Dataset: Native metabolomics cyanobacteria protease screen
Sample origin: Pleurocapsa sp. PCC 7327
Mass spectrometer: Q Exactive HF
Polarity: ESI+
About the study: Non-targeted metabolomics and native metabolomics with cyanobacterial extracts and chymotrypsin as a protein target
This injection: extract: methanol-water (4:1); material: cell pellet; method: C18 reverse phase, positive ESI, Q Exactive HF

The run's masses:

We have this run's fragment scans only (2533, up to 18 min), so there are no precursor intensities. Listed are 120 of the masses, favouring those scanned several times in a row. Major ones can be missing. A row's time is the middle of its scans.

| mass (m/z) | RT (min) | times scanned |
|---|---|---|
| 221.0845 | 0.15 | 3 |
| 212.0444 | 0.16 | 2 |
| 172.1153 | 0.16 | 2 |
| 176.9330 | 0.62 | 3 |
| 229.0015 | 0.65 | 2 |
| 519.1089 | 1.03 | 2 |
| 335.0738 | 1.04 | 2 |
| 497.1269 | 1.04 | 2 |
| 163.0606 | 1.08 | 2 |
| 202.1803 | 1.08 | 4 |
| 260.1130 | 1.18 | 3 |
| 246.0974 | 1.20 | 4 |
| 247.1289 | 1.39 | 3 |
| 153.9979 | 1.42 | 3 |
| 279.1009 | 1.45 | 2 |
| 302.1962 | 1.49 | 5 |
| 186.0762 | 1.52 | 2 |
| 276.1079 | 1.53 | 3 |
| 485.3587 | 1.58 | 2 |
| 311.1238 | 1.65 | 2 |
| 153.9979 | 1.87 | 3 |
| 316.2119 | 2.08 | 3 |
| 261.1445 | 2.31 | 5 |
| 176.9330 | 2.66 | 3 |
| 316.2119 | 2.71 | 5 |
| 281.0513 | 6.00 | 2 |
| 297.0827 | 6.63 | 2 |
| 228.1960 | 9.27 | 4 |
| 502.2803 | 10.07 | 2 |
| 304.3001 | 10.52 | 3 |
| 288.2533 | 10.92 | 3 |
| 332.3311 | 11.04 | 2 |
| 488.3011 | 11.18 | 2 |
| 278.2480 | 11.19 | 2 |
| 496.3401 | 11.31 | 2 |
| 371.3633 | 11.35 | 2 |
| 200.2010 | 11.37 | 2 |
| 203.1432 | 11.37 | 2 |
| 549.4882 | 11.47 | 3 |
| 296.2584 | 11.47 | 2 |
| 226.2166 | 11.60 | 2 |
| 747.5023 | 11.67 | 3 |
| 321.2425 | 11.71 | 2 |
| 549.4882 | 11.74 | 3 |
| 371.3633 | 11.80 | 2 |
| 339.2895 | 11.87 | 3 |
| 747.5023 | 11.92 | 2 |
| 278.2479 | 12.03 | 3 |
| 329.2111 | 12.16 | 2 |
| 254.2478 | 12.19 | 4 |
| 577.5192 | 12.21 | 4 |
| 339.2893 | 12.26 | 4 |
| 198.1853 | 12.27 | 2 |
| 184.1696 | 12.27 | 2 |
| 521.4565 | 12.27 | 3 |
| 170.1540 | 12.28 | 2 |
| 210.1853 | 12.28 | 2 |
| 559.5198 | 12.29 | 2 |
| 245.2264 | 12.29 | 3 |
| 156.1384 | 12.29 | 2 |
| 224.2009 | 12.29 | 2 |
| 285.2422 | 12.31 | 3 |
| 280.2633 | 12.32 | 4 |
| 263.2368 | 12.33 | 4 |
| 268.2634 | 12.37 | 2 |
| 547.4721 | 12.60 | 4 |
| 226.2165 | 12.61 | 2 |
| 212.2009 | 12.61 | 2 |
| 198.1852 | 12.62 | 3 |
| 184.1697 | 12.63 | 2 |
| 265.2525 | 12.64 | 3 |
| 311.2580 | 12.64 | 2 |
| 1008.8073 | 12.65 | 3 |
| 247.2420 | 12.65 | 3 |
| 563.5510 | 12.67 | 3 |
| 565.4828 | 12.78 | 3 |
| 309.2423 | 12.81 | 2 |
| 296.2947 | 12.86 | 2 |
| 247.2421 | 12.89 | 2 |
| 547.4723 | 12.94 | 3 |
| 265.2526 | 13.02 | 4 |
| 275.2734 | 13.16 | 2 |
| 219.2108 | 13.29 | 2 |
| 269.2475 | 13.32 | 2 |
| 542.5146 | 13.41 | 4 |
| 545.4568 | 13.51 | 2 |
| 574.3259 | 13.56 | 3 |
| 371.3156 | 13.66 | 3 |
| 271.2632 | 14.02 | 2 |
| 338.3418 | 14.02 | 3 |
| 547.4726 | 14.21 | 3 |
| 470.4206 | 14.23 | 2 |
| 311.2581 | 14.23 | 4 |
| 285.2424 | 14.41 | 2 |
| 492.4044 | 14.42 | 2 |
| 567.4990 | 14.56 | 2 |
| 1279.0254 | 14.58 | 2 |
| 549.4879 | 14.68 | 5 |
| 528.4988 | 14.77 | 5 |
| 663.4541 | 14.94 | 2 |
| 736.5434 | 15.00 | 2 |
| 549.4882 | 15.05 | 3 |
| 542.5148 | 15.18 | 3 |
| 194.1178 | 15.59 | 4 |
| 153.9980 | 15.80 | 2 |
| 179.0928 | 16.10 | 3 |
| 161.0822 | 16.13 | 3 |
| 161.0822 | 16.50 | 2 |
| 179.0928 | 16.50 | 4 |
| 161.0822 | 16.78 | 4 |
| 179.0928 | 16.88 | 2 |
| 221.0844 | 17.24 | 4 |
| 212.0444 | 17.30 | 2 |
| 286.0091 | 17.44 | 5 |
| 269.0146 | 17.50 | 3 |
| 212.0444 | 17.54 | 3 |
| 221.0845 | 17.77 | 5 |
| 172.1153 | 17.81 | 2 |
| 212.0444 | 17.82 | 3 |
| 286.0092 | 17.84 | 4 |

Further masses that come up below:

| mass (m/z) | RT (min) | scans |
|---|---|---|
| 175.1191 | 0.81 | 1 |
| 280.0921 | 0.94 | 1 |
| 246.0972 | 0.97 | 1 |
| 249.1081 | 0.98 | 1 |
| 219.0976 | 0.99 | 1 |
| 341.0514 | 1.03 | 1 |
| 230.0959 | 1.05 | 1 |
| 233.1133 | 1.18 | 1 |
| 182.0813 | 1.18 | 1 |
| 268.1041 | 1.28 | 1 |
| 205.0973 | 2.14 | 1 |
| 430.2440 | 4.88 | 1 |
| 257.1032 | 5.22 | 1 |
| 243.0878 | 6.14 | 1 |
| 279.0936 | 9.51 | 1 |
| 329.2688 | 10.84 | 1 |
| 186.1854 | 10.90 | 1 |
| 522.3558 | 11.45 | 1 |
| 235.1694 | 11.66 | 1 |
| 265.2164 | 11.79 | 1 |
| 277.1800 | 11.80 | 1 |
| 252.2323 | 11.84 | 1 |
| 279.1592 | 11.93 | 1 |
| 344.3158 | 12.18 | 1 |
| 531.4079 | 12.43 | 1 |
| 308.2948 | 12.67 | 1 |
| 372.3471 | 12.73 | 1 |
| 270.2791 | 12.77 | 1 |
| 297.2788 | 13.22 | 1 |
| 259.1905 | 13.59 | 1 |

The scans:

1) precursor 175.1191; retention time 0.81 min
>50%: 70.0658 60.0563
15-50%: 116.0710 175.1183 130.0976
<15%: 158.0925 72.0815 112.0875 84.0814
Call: Level 2: Arginine | C6H14N4O2 | [M+H]+ | N=C(N)NCCCC(N)C(=O)O.
Peak formulas, by exact mass: m/z 175.1183 C6H15N4O2+ precursor; m/z 158.0925 C6H12N3O2+ (NH3 lost); m/z 130.0976 C5H12N3O+ (CH3NO lost); m/z 116.0710 C5H10NO2+ from *CCCC(N)C(=O)O; m/z 112.0875 C5H10N3+ (CH5NO2 lost); m/z 72.0815 C4H10N+ (C2H5N3O2 lost); m/z 70.0658 C4H8N+ (C2H7N3O2 lost)

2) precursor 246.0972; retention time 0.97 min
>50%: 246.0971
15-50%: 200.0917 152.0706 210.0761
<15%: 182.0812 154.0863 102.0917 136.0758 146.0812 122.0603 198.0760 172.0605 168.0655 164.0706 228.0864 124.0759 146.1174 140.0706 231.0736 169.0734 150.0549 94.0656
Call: [M+H]+ of C10H15NO6; best candidate, uncertain: Mycosporine glycine, COC1=C(NCC(=O)O)CC(O)(CO)CC1=O. Likely class: Carboxylic acids and derivatives.
Peak formulas, by exact mass: m/z 246.0971 C10H16NO6+ precursor; m/z 231.0736 C9H13NO6+•; m/z 210.0761 C10H12NO4+ (2 H2O lost); m/z 200.0917 C9H14NO4+ (CH2O2 lost); m/z 198.0760 C9H12NO4+ (CH4O2 lost); m/z 182.0812 C9H12NO3+ (CH2O2 + H2O lost); m/z 172.0605 C7H10NO4+ (C3H6O2 lost); m/z 169.0734 C8H11NO3+•; m/z 168.0655 C8H10NO3+ (C2H6O3 lost); m/z 164.0706 C9H10NO2+; m/z 154.0863 C8H12NO2+ (C2H4O4 lost); m/z 152.0706 C8H10NO2+ (C2H6O4 lost); m/z 150.0549 C8H8NO2+; m/z 146.1174 C7H16NO2+ (C3O4 lost); m/z 146.0812 C6H12NO3+ (C4H4O3 lost); m/z 140.0706 C7H10NO2+ (C3H6O4 lost); m/z 136.0758 C8H10NO+ (C2H6O5 lost); m/z 124.0759 C7H10NO+ (C3H6O5 lost); m/z 122.0603 C7H8NO+ (C3H8O5 lost); m/z 102.0917 C5H12NO+ (C5H4O5 lost); m/z 94.0656 C6H8N+ (C4H8O6 lost)
Structure candidates for C10H15NO6 [M+H]+, most likely first: Mycosporine glycine, COC1=C(NCC(=O)O)CC(O)(CO)CC1=O (53%); something else (47%)

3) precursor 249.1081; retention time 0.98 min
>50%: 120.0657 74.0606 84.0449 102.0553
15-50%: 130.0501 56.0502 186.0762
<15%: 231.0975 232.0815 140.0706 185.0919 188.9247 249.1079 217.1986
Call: [M+H]+ of C9H16N2O6, probably gamma-glutamylthreonine, CC(O)C(NC(=O)CCC(N)C(=O)O)C(=O)O. Likely class: Carboxylic acids and derivatives.
Peak formulas, by exact mass: m/z 249.1079 C9H17N2O6+ precursor; m/z 232.0815 C9H14NO6+ (NH3 lost); m/z 231.0975 C9H15N2O5+ (H2O lost); m/z 186.0762 C8H12NO4+ (CH5NO2 lost); m/z 185.0919 C8H13N2O3+ (CH2O2 + H2O lost); m/z 140.0706 C7H10NO2+ (C2H7NO4 lost); m/z 130.0501 C5H8NO3+ from *C(=O)CCC(N)C(=O)O; m/z 120.0657 C4H10NO3+ from *NC(C(=O)O)C(C)O; m/z 102.0553 C4H8NO2+ from *CCC(N)C(=O)O; m/z 84.0449 C4H6NO+ (C5H11NO5 lost); m/z 74.0606 C3H8NO+ (C6H9NO5 lost); m/z 56.0502 C3H6N+ (C6H11NO6 lost)
Structure candidates for C9H16N2O6 [M+H]+, most likely first: gamma-glutamylthreonine, CC(O)C(NC(=O)CCC(N)C(=O)O)C(=O)O (77%); something else (23%)

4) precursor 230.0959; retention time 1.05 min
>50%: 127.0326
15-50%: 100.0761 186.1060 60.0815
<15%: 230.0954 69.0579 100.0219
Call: [M]+, C9H16N3O2S, c1(=S)[nH]cc(CC(C(=O)O)[N+](C)(C)C)[nH]1, Ergothioneine [level 2]. Compound class: Organic acids and derivatives > Carboxylic acids and derivatives.
Peak formulas, by exact mass: m/z 230.0954 C9H16N3O2S+ precursor; m/z 186.1060 C8H16N3S+ (CO2 lost); m/z 127.0326 C5H7N2S+ (C4H9NO2 lost); m/z 100.0219 C4H6NS+ (C5H10N2O2 lost); m/z 60.0815 C3H10N+ protonated trimethylamine

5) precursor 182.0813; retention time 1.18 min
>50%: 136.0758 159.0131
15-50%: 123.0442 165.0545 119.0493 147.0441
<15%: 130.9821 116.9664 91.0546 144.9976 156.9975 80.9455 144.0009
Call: [M+H]+ of C9H11NO3, probably Tyrosine, NC(Cc1ccc(O)cc1)C(=O)O. Likely class: Carboxylic acids and derivatives.
Peak formulas, by exact mass: m/z 165.0545 C9H9O3+ (NH3 lost); m/z 147.0441 C9H7O2+ (H2O + NH3 lost); m/z 136.0758 C8H10NO+ tyrosine immonium; m/z 123.0442 C7H7O2+ (C2H5NO lost); m/z 119.0493 C8H7O+ (CH5NO2 lost); m/z 91.0546 C7H7+ benzyl/tropylium
Structure candidates for C9H11NO3 [M+H]+, most likely first: Tyrosine, NC(Cc1ccc(O)cc1)C(=O)O (87%); something else (13%)

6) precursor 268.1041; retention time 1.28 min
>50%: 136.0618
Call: [M+H]+ of C10H13N5O4, probably Adenosine, Nc1ncnc2c1ncn2C1OC(CO)C(O)C1O.
Peak formulas, by exact mass: m/z 136.0618 C5H6N5+ protonated adenine
Structure candidates for C10H13N5O4 [M+H]+, most likely first: Adenosine, Nc1ncnc2c1ncn2C1OC(CO)C(O)C1O (74%); something else (26%)

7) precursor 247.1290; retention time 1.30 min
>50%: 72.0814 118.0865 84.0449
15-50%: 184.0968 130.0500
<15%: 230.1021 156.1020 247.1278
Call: [M+H]+ of C10H18N2O5, probably gamma-glutamylvaline, CC(C)C(NC(=O)CCC(N)C(=O)O)C(=O)O. Likely class: Carboxylic acids and derivatives.
Peak formulas, by exact mass: m/z 247.1278 C10H19N2O5+ precursor; m/z 184.0968 C9H14NO3+ (CH5NO2 lost); m/z 156.1020 C8H14NO2+ (C2H5NO3 lost); m/z 130.0500 C5H8NO3+ from *C(=O)CCC(N)C(=O)O; m/z 118.0865 C5H12NO2+ from *NC(C(=O)O)C(C)C; m/z 84.0449 C4H6NO+ (C6H13NO4 lost); m/z 72.0814 C4H10N+ valine immonium
Structure candidates for C10H18N2O5 [M+H]+, most likely first: gamma-glutamylvaline, CC(C)C(NC(=O)CCC(N)C(=O)O)C(=O)O (71%); 2-amino-5-[[(1S)-1-carboxybutyl]amino]-5-oxopentanoic acid, CCCC(NC(=O)CCC(N)C(=O)O)C(=O)O (4%); something else (25%)

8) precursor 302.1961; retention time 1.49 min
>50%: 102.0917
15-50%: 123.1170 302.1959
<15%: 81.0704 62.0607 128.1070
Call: [M+H]+ of C15H27NO5; best candidate, uncertain: CC1(C)CC(OC(=O)CCC(=O)O)CC(C)(C)N1CCO.
Peak formulas, by exact mass: m/z 302.1959 C15H28NO5+ precursor; m/z 128.1070 C7H14NO+ (C8H14O4 lost); m/z 123.1170 C9H15+ (C6H13NO5 lost); m/z 102.0917 C5H12NO+; m/z 81.0704 C6H9+; m/z 62.0607 C2H8NO+
Structure candidates for C15H27NO5 [M+H]+, most likely first: CC1(C)CC(OC(=O)CCC(=O)O)CC(C)(C)N1CCO (65%); CC1(C)CC(O)CC(C)(C)N1CCOC(=O)CCC(=O)O (5%); CCON1C(C)(C)CC(OC(=O)CCC(=O)O)CC1(C)C (4%); CC(O)N1C(C)(C)CC(OC(=O)CCC(=O)O)CC1(C)C (3%); something else (23%)

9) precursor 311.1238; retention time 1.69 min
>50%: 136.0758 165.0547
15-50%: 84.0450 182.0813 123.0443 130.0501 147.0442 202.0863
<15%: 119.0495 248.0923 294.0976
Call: Glutamyltyrosine, C14H18N2O6, [M+H]+, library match (level 2). SMILES NC(CCC(=O)NC(Cc1ccc(O)cc1)C(=O)O)C(=O)O. (Organic acids and derivatives > Carboxylic acids and derivatives).
Peak formulas, by exact mass: m/z 294.0976 C14H16NO6+ (NH3 lost); m/z 248.0923 C13H14NO4+ (CH5NO2 lost); m/z 202.0863 C12H12NO2+ (C2H7NO4 lost); m/z 182.0813 C9H12NO3+ from *NC(Cc1ccc(O)cc1)C(=O)O; m/z 165.0547 C9H9O3+ from *C(Cc1ccc(O)cc1)C(=O)O; m/z 147.0442 C9H7O2+ (C5H12N2O4 lost); m/z 136.0758 C8H10NO+ tyrosine immonium; m/z 130.0501 C5H8NO3+ from *C(=O)CCC(N)C(=O)O; m/z 123.0443 C7H7O2+ (C7H12N2O4 lost); m/z 119.0495 C8H7O+ (C6H12N2O5 lost); m/z 84.0450 C4H6NO+

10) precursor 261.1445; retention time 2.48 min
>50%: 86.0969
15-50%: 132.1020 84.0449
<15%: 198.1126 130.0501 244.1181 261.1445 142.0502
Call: Level 2: gamma-Glutamylleucine | C11H20N2O5 | [M+H]+ | OC(=O)C(CC(C)C)NC(=O)CCC(N)C(=O)O No standard was run, so an isomer is possible.
Peak formulas, by exact mass: m/z 261.1445 C11H21N2O5+ precursor; m/z 244.1181 C11H18NO5+ (NH3 lost); m/z 198.1126 C10H16NO3+ (CH5NO2 lost); m/z 142.0502 C6H8NO3+ (C5H13NO2 lost); m/z 132.1020 C6H14NO2+ (C5H7NO3 lost); m/z 130.0501 C5H8NO3+ (C6H13NO2 lost); m/z 86.0969 C5H12N+ (C6H9NO5 lost); m/z 84.0449 C4H6NO+ (C7H15NO4 lost)

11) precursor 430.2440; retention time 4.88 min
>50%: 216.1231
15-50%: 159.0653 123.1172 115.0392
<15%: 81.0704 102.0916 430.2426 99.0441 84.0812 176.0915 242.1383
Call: [M+H]+ of C21H35NO8, probably COC(=O)CCC(=O)OCCN1C(C)(C)CC(OC(=O)CCC(=O)OC)CC1(C)C. Likely class: Carboxylic acids and derivatives.
Peak formulas, by exact mass: m/z 430.2426 C21H36NO8+ precursor; m/z 216.1231 C10H18NO4+; m/z 176.0915 C7H14NO4+; m/z 159.0653 C7H11O4+ from *CCOC(=O)CCC(=O)OC; m/z 123.1172 C9H15+; m/z 115.0392 C5H7O3+ from *C(=O)CCC(=O)OC; m/z 102.0916 C5H12NO+; m/z 99.0441 C5H7O2+; m/z 84.0812 C5H10N+ tetrahydropyridinium (piperidine type); m/z 81.0704 C6H9+
Structure candidates for C21H35NO8 [M+H]+, most likely first: COC(=O)CCC(=O)OCCN1C(C)(C)CC(OC(=O)CCC(=O)OC)CC1(C)C (77%); something else (23%)

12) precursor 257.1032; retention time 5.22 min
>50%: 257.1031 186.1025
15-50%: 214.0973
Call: [M+H]+ of C13H12N4O2, probably Lumiflavin, Cc1cc2nc3c(O)nc(=O)nc-3n(C)c2cc1C.
Peak formulas, by exact mass: m/z 257.1031 C13H13N4O2+ precursor; m/z 214.0973 C12H12N3O+ (HNCO lost); m/z 186.1025 C11H12N3+ (C2HNO2 lost)
Structure candidates for C13H12N4O2 [M+H]+, most likely first: Lumiflavin, Cc1cc2nc3c(O)nc(=O)nc-3n(C)c2cc1C (82%); something else (18%)

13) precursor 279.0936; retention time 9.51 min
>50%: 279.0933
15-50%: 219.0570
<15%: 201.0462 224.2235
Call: Triphenylphosphine oxide, O=P(c1ccccc1)(c1ccccc1)c1ccccc1; C18H15OP, [M+H]+. No standard was run.

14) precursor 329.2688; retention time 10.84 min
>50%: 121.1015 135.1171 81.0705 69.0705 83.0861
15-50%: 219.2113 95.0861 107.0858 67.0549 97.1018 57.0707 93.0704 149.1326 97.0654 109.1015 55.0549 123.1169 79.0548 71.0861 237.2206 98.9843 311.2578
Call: [M+H]+ of MG 16:1, C19H36O4.
Peak formulas, by exact mass: m/z 219.2113 C16H27+; m/z 149.1326 C11H17+; m/z 135.1171 C10H15+; m/z 123.1169 C9H15+; m/z 121.1015 C9H13+; m/z 109.1015 C8H13+; m/z 107.0858 C8H11+; m/z 97.1018 C7H13+; m/z 97.0654 C6H9O+; m/z 95.0861 C7H11+; m/z 93.0704 C7H9+; m/z 83.0861 C6H11+; m/z 81.0705 C6H9+; m/z 79.0548 C6H7+; m/z 71.0861 C5H11+; m/z 69.0705 C5H9+; m/z 67.0549 C5H7+; m/z 57.0707 C4H9+; m/z 55.0549 C4H7+

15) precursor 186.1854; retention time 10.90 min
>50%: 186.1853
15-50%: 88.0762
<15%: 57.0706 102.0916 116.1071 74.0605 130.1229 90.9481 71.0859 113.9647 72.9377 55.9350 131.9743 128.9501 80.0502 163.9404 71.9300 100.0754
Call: Likely undecanamide, CCCCCCCCCCC(N)=O or a close isomer (C11H23NO, [M+H]+). Likely class: Fatty Acyls.
Peak formulas, by exact mass: m/z 186.1853 C11H24NO+ precursor; m/z 130.1229 C7H16NO+ (C4H8 lost); m/z 116.1071 C6H14NO+ (C5H10 lost); m/z 102.0916 C5H12NO+ (C6H12 lost); m/z 100.0754 C5H10NO+ (C6H14 lost); m/z 88.0762 C4H10NO+ (C7H14 lost); m/z 74.0605 C3H8NO+ (C8H16 lost); m/z 71.0859 C5H11+ (C6H13NO lost); m/z 57.0706 C4H9+ (C7H15NO lost)

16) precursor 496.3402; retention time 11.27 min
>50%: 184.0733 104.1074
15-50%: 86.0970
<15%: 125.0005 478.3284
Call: Level 3: LPC 16:0 | C24H50NO7P | [M+H]+. The spectrum gives chain length, not branching or attachment site.
Peak formulas, by exact mass: m/z 184.0733 C5H15NO4P+; m/z 125.0005 C2H6O4P+; m/z 104.1074 C5H14NO+; m/z 86.0970 C5H12N+

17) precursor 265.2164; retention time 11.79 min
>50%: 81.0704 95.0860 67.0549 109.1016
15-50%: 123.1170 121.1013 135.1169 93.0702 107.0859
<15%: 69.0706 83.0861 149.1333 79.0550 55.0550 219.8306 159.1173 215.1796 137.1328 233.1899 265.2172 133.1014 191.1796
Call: Tentatively the lipid FA 16:3 methyl ester (C17H28O2, [M+H]+).
Peak formulas, by exact mass: m/z 265.2172 C17H29O2+ precursor; m/z 233.1899 C16H25O+ (CH4O lost); m/z 215.1796 C16H23+; m/z 191.1796 C14H23+ (C3H6O2 lost); m/z 149.1333 C11H17+ (C6H12O2 lost); m/z 137.1328 C10H17+ (C7H12O2 lost); m/z 135.1169 C10H15+ (C7H14O2 lost); m/z 133.1014 C10H13+ (C7H16O2 lost); m/z 123.1170 C9H15+ (C8H14O2 lost); m/z 121.1013 C9H13+ (C8H16O2 lost); m/z 109.1016 C8H13+ (C9H16O2 lost); m/z 107.0859 C8H11+ (C9H18O2 lost); m/z 95.0860 C7H11+ (C10H18O2 lost); m/z 93.0702 C7H9+ (C10H20O2 lost); m/z 83.0861 C6H11+ (C11H18O2 lost); m/z 81.0704 C6H9+ (C11H20O2 lost); m/z 79.0550 C6H7+ (C11H22O2 lost); m/z 69.0706 C5H9+ (C12H20O2 lost); m/z 67.0549 C5H7+ (C12H22O2 lost); m/z 55.0550 C4H7+

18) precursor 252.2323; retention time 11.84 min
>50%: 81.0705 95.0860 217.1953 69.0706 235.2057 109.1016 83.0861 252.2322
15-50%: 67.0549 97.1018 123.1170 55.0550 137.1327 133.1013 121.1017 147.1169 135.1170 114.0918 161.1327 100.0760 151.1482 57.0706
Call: Tentatively the lipid FA 16:2 amide (C16H29NO, [M+H]+).
Peak formulas, by exact mass: m/z 252.2322 C16H30NO+ precursor; m/z 235.2057 C16H27O+ (NH3 lost); m/z 217.1953 C16H25+ (H2O + NH3 lost); m/z 151.1482 C11H19+ (C5H11NO lost); m/z 137.1327 C10H17+ (C6H13NO lost); m/z 135.1170 C10H15+ (C6H15NO lost); m/z 133.1013 C10H13+; m/z 123.1170 C9H15+ (C7H15NO lost); m/z 121.1017 C9H13+ (C7H17NO lost); m/z 114.0918 C6H12NO+ (C10H18 lost); m/z 109.1016 C8H13+ (C8H17NO lost); m/z 100.0760 C5H10NO+ (C11H20 lost); m/z 97.1018 C7H13+ (C9H17NO lost); m/z 95.0860 C7H11+ (C9H19NO lost); m/z 83.0861 C6H11+ (C10H19NO lost); m/z 81.0705 C6H9+ (C10H21NO lost); m/z 69.0706 C5H9+ (C11H21NO lost); m/z 67.0549 C5H7+ (C11H23NO lost); m/z 57.0706 C4H9+ (C12H21NO lost); m/z 55.0550 C4H7+ (C12H23NO lost)

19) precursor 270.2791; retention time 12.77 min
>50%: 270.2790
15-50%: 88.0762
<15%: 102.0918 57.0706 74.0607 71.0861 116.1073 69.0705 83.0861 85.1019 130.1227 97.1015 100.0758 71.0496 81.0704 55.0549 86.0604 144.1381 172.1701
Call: [M+H]+ of C17H35NO; a weak lead is Heptadecanamide, CCCCCCCCCCCCCCCCC(N)=O or something close to it. Likely class: Fatty Acyls.
Peak formulas, by exact mass: m/z 270.2790 C17H36NO+ precursor; m/z 172.1701 C10H22NO+ (C7H14 lost); m/z 144.1381 C8H18NO+ (C9H18 lost); m/z 130.1227 C7H16NO+ (C10H20 lost); m/z 116.1073 C6H14NO+ (C11H22 lost); m/z 102.0918 C5H12NO+ (C12H24 lost); m/z 100.0758 C5H10NO+ (C12H26 lost); m/z 97.1015 C7H13+ (C10H23NO lost); m/z 88.0762 C4H10NO+ (C13H26 lost); m/z 86.0604 C4H8NO+ (C13H28 lost); m/z 85.1019 C6H13+ (C11H23NO lost); m/z 83.0861 C6H11+ (C11H25NO lost); m/z 81.0704 C6H9+; m/z 74.0607 C3H8NO+ (C14H28 lost); m/z 71.0861 C5H11+ (C12H25NO lost); m/z 71.0496 C4H7O+ (C13H29N lost); m/z 69.0705 C5H9+; m/z 57.0706 C4H9+; m/z 55.0549 C4H7+

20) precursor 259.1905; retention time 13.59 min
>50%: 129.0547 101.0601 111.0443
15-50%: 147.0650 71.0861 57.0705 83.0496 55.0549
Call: Likely Mono(2-ethylhexyl) adipate, CCCCC(CC)COC(=O)CCCCC(=O)O or a close isomer (C14H26O4, [M+H]+). Likely class: Fatty Acyls.
Peak formulas, by exact mass: m/z 147.0650 C6H11O4+ (C8H16 lost); m/z 129.0547 C6H9O3+ (C8H18O lost); m/z 111.0443 C6H7O2+; m/z 101.0601 C5H9O2+ (C9H18O2 lost); m/z 83.0496 C5H7O+ (C9H20O3 lost); m/z 71.0861 C5H11+ (C9H16O4 lost); m/z 57.0705 C4H9+; m/z 55.0549 C4H7+
Structure candidates for C14H26O4 [M+H]+, most likely first: Mono(2-ethylhexyl) adipate, CCCCC(CC)COC(=O)CCCCC(=O)O (40%); Diisobutyl adipate, CC(C)COC(=O)CCCCC(=O)OCC(C)C (4%); something else (56%)

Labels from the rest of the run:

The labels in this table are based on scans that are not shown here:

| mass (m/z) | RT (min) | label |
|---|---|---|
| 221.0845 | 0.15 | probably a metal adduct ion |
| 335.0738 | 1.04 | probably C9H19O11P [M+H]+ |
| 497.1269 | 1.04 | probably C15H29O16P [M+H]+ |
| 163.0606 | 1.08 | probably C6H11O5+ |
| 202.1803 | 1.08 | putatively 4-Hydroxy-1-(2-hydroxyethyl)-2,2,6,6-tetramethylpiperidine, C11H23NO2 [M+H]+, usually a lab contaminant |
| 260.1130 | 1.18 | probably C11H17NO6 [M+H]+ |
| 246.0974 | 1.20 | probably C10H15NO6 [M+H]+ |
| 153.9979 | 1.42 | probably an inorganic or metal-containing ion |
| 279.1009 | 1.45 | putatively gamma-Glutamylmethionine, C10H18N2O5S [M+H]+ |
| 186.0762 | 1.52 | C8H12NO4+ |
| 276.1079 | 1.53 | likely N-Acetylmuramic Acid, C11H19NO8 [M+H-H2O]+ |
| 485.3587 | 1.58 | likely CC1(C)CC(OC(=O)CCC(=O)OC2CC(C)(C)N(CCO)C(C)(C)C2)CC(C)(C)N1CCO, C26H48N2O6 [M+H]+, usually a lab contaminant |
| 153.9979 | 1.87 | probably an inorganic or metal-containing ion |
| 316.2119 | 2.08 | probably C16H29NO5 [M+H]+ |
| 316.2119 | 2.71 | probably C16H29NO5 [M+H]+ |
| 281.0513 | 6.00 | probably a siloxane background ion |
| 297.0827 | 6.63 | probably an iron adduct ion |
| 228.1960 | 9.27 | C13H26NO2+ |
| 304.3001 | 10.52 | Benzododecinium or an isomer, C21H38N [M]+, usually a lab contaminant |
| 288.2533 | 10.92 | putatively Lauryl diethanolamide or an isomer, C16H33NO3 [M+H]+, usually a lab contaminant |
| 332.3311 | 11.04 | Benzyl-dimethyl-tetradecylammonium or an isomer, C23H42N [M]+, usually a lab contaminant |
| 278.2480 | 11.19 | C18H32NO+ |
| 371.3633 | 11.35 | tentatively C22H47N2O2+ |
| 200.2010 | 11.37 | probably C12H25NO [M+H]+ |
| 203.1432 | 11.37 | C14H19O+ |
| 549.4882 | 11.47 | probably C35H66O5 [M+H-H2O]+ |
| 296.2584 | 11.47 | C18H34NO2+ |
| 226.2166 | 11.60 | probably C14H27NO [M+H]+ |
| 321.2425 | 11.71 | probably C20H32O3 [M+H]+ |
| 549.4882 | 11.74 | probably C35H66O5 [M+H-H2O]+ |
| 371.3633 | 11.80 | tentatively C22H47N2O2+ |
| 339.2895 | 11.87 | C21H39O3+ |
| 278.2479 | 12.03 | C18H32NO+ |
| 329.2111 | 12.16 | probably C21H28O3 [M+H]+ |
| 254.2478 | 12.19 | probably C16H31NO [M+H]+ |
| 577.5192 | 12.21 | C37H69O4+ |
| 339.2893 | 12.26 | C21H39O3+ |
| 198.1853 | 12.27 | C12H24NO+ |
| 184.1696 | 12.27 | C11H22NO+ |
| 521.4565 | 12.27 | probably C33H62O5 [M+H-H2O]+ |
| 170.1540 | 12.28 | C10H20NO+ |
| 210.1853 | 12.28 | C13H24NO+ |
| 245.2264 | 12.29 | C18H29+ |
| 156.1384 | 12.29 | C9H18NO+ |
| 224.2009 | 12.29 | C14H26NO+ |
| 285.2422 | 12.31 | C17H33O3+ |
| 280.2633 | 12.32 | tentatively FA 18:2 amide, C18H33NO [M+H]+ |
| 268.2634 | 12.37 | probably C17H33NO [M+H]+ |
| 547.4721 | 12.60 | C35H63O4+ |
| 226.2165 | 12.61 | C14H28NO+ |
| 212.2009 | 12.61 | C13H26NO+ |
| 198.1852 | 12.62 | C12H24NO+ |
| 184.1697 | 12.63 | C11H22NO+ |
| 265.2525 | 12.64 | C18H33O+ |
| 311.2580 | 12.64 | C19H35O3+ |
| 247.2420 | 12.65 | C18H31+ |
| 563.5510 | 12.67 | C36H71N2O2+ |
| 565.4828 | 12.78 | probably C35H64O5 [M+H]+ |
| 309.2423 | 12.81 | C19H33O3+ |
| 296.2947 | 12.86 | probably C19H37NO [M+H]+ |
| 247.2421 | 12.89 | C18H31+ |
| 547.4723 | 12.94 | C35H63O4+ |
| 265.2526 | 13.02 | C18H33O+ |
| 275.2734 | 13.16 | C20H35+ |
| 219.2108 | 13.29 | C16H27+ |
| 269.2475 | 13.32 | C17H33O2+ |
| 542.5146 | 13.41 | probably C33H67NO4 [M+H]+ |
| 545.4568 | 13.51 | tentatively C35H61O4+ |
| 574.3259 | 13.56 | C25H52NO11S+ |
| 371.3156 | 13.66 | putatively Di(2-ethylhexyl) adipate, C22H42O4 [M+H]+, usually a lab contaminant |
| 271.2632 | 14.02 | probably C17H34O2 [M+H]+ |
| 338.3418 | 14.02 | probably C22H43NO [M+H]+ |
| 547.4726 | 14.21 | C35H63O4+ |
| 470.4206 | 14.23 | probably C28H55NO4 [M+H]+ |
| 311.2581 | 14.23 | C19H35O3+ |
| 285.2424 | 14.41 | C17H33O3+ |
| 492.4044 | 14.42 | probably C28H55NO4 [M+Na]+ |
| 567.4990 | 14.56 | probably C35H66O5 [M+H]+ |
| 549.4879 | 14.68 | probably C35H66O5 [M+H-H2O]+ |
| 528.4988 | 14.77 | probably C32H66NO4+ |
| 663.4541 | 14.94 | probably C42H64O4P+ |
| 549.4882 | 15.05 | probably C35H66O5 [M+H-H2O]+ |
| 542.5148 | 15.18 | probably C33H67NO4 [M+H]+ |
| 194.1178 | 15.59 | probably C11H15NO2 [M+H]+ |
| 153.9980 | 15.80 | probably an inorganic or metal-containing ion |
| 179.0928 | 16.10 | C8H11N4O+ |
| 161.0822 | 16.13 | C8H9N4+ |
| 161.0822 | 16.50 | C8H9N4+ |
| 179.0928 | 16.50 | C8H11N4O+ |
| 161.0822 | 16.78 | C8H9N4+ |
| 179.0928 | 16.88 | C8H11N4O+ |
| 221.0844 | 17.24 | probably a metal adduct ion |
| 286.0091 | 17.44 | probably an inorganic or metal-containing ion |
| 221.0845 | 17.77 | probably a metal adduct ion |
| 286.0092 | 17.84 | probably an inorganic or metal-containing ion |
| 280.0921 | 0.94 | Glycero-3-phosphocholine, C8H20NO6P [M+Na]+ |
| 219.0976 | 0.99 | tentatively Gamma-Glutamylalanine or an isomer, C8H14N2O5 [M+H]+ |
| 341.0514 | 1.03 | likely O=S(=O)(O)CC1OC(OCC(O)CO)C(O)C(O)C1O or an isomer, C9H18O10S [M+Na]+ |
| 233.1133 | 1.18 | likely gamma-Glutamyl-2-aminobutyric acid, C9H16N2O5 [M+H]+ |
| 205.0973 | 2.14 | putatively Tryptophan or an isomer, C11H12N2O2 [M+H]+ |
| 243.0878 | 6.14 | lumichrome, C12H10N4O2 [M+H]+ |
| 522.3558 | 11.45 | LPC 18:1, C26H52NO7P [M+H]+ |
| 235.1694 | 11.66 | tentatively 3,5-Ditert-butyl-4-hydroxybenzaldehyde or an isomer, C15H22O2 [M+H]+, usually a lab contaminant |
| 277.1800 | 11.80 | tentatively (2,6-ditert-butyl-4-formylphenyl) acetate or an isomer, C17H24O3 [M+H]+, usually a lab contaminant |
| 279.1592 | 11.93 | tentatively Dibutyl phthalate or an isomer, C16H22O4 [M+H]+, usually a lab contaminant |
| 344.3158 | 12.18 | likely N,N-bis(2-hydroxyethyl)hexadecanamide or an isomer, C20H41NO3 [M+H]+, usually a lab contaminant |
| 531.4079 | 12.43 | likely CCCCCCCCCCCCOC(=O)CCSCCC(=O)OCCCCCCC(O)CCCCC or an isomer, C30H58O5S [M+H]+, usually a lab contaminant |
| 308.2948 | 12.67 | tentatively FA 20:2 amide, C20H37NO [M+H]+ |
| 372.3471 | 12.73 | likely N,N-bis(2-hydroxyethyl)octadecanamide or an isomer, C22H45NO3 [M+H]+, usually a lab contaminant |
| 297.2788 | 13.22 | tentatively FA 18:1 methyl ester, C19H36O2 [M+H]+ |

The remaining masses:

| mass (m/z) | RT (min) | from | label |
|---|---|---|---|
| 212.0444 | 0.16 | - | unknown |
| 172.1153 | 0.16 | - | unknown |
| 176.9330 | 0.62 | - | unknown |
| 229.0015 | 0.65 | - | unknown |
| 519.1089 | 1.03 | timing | probably [M+Na]+ of the molecule that gives 497.1269 (C15H29O16P) |
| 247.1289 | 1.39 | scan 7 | likely gamma-glutamylvaline, C10H18N2O5 [M+H]+ |
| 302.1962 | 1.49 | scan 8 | tentatively CC1(C)CC(OC(=O)CCC(=O)O)CC(C)(C)N1CCO, C15H27NO5 [M+H]+, usually a lab contaminant |
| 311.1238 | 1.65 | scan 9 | putatively Glutamyltyrosine, C14H18N2O6 [M+H]+ |
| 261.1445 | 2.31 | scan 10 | putatively gamma-Glutamylleucine or an isomer, C11H20N2O5 [M+H]+ |
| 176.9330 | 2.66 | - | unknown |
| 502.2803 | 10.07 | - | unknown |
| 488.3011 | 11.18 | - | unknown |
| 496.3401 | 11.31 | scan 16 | LPC 16:0, C24H50NO7P [M+H]+ |
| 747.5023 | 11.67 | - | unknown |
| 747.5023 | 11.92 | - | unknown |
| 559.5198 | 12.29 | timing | probably [2M+H]+ of the molecule that gives 280.2633 (tentatively FA 18:2 amide) |
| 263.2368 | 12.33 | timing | probably [M+H-NH3]+ of the molecule that gives 280.2633 (tentatively FA 18:2 amide) |
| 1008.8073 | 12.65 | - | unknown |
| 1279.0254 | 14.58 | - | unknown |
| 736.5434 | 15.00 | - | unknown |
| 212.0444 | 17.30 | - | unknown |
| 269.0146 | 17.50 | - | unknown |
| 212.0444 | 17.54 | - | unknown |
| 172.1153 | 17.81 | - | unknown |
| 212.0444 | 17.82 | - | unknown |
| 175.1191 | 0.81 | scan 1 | putatively Arginine, C6H14N4O2 [M+H]+ |
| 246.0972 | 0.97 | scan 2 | tentatively Mycosporine glycine, C10H15NO6 [M+H]+ |
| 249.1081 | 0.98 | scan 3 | likely gamma-glutamylthreonine, C9H16N2O6 [M+H]+ |
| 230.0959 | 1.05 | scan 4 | putatively Ergothioneine, C9H16N3O2S [M]+ |
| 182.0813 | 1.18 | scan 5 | likely Tyrosine, C9H11NO3 [M+H]+ |
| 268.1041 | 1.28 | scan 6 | likely Adenosine, C10H13N5O4 [M+H]+ |
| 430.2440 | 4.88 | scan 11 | likely COC(=O)CCC(=O)OCCN1C(C)(C)CC(OC(=O)CCC(=O)OC)CC1(C)C, C21H35NO8 [M+H]+, usually a lab contaminant |
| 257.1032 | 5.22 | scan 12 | likely Lumiflavin, C13H12N4O2 [M+H]+ |
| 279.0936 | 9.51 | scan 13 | likely Triphenylphosphine oxide, C18H15OP [M+H]+, usually a lab contaminant |
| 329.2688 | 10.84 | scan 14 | MG 16:1, C19H36O4 [M+H]+ |
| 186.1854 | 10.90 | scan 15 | likely undecanamide or an isomer, C11H23NO [M+H]+ |
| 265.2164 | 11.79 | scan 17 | tentatively FA 16:3 methyl ester, C17H28O2 [M+H]+ |
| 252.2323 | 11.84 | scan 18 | tentatively FA 16:2 amide, C16H29NO [M+H]+ |
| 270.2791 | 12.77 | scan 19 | tentatively Heptadecanamide or an isomer, C17H35NO [M+H]+, usually a lab contaminant |
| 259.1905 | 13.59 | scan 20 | likely Mono(2-ethylhexyl) adipate or an isomer, C14H26O4 [M+H]+, usually a lab contaminant |

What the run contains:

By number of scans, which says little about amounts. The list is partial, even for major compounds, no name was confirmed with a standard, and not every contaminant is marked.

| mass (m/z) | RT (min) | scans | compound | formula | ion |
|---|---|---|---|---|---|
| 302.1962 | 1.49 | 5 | tentatively CC1(C)CC(OC(=O)CCC(=O)O)CC(C)(C)N1CCO, usually a lab contaminant | C15H27NO5 | [M+H]+ |
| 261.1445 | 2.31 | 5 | putatively gamma-Glutamylleucine or an isomer | C11H20N2O5 | [M+H]+ |
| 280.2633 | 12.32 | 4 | tentatively FA 18:2 amide | C18H33NO | [M+H]+ |
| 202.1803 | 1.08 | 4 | putatively 4-Hydroxy-1-(2-hydroxyethyl)-2,2,6,6-tetramethylpiperidine, usually a lab contaminant | C11H23NO2 | [M+H]+ |
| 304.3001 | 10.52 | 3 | Benzododecinium or an isomer, usually a lab contaminant | C21H38N | [M]+ |
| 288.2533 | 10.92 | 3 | putatively Lauryl diethanolamide or an isomer, usually a lab contaminant | C16H33NO3 | [M+H]+ |
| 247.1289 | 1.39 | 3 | likely gamma-glutamylvaline | C10H18N2O5 | [M+H]+ |
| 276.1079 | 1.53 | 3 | likely N-Acetylmuramic Acid | C11H19NO8 | [M+H-H2O]+ |
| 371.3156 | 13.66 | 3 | putatively Di(2-ethylhexyl) adipate, usually a lab contaminant | C22H42O4 | [M+H]+ |
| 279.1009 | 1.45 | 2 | putatively gamma-Glutamylmethionine | C10H18N2O5S | [M+H]+ |
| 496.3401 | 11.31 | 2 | LPC 16:0 | C24H50NO7P | [M+H]+ |
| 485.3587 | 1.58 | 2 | likely CC1(C)CC(OC(=O)CCC(=O)OC2CC(C)(C)N(CCO)C(C)(C)C2)CC(C)(C)N1CCO, usually a lab contaminant | C26H48N2O6 | [M+H]+ |
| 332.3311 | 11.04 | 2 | Benzyl-dimethyl-tetradecylammonium or an isomer, usually a lab contaminant | C23H42N | [M]+ |
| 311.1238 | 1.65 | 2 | putatively Glutamyltyrosine | C14H18N2O6 | [M+H]+ |
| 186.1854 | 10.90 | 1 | likely undecanamide or an isomer | C11H23NO | [M+H]+ |
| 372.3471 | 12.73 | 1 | likely N,N-bis(2-hydroxyethyl)octadecanamide or an isomer, usually a lab contaminant | C22H45NO3 | [M+H]+ |
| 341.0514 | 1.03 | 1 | likely O=S(=O)(O)CC1OC(OCC(O)CO)C(O)C(O)C1O or an isomer | C9H18O10S | [M+Na]+ |
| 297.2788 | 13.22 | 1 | tentatively FA 18:1 methyl ester | C19H36O2 | [M+H]+ |
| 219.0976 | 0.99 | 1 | tentatively Gamma-Glutamylalanine or an isomer | C8H14N2O5 | [M+H]+ |
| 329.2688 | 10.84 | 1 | MG 16:1 | C19H36O4 | [M+H]+ |
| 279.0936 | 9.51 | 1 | likely Triphenylphosphine oxide, usually a lab contaminant | C18H15OP | [M+H]+ |
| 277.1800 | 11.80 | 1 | tentatively (2,6-ditert-butyl-4-formylphenyl) acetate or an isomer, usually a lab contaminant | C17H24O3 | [M+H]+ |
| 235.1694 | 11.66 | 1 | tentatively 3,5-Ditert-butyl-4-hydroxybenzaldehyde or an isomer, usually a lab contaminant | C15H22O2 | [M+H]+ |
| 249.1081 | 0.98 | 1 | likely gamma-glutamylthreonine | C9H16N2O6 | [M+H]+ |
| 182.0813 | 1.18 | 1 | likely Tyrosine | C9H11NO3 | [M+H]+ |
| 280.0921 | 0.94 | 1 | Glycero-3-phosphocholine | C8H20NO6P | [M+Na]+ |
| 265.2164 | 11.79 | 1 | tentatively FA 16:3 methyl ester | C17H28O2 | [M+H]+ |
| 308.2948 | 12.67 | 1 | tentatively FA 20:2 amide | C20H37NO | [M+H]+ |
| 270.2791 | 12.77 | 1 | tentatively Heptadecanamide or an isomer, usually a lab contaminant | C17H35NO | [M+H]+ |
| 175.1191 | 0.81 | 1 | putatively Arginine | C6H14N4O2 | [M+H]+ |
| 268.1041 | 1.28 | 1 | likely Adenosine | C10H13N5O4 | [M+H]+ |
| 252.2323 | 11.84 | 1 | tentatively FA 16:2 amide | C16H29NO | [M+H]+ |
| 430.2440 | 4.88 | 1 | likely COC(=O)CCC(=O)OCCN1C(C)(C)CC(OC(=O)CCC(=O)OC)CC1(C)C, usually a lab contaminant | C21H35NO8 | [M+H]+ |
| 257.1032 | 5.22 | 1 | likely Lumiflavin | C13H12N4O2 | [M+H]+ |
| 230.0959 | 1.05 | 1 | putatively Ergothioneine | C9H16N3O2S | [M]+ |
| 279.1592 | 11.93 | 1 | tentatively Dibutyl phthalate or an isomer, usually a lab contaminant | C16H22O4 | [M+H]+ |
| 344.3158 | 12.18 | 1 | likely N,N-bis(2-hydroxyethyl)hexadecanamide or an isomer, usually a lab contaminant | C20H41NO3 | [M+H]+ |
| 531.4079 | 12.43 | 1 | likely CCCCCCCCCCCCOC(=O)CCSCCC(=O)OCCCCCCC(O)CCCCC or an isomer, usually a lab contaminant | C30H58O5S | [M+H]+ |
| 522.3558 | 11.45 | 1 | LPC 18:1 | C26H52NO7P | [M+H]+ |
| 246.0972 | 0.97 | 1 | tentatively Mycosporine glycine | C10H15NO6 | [M+H]+ |
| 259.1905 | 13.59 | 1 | likely Mono(2-ethylhexyl) adipate or an isomer, usually a lab contaminant | C14H26O4 | [M+H]+ |
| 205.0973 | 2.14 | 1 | putatively Tryptophan or an isomer | C11H12N2O2 | [M+H]+ |
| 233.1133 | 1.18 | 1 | likely gamma-Glutamyl-2-aminobutyric acid | C9H16N2O5 | [M+H]+ |
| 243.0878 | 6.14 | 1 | lumichrome | C12H10N4O2 | [M+H]+ |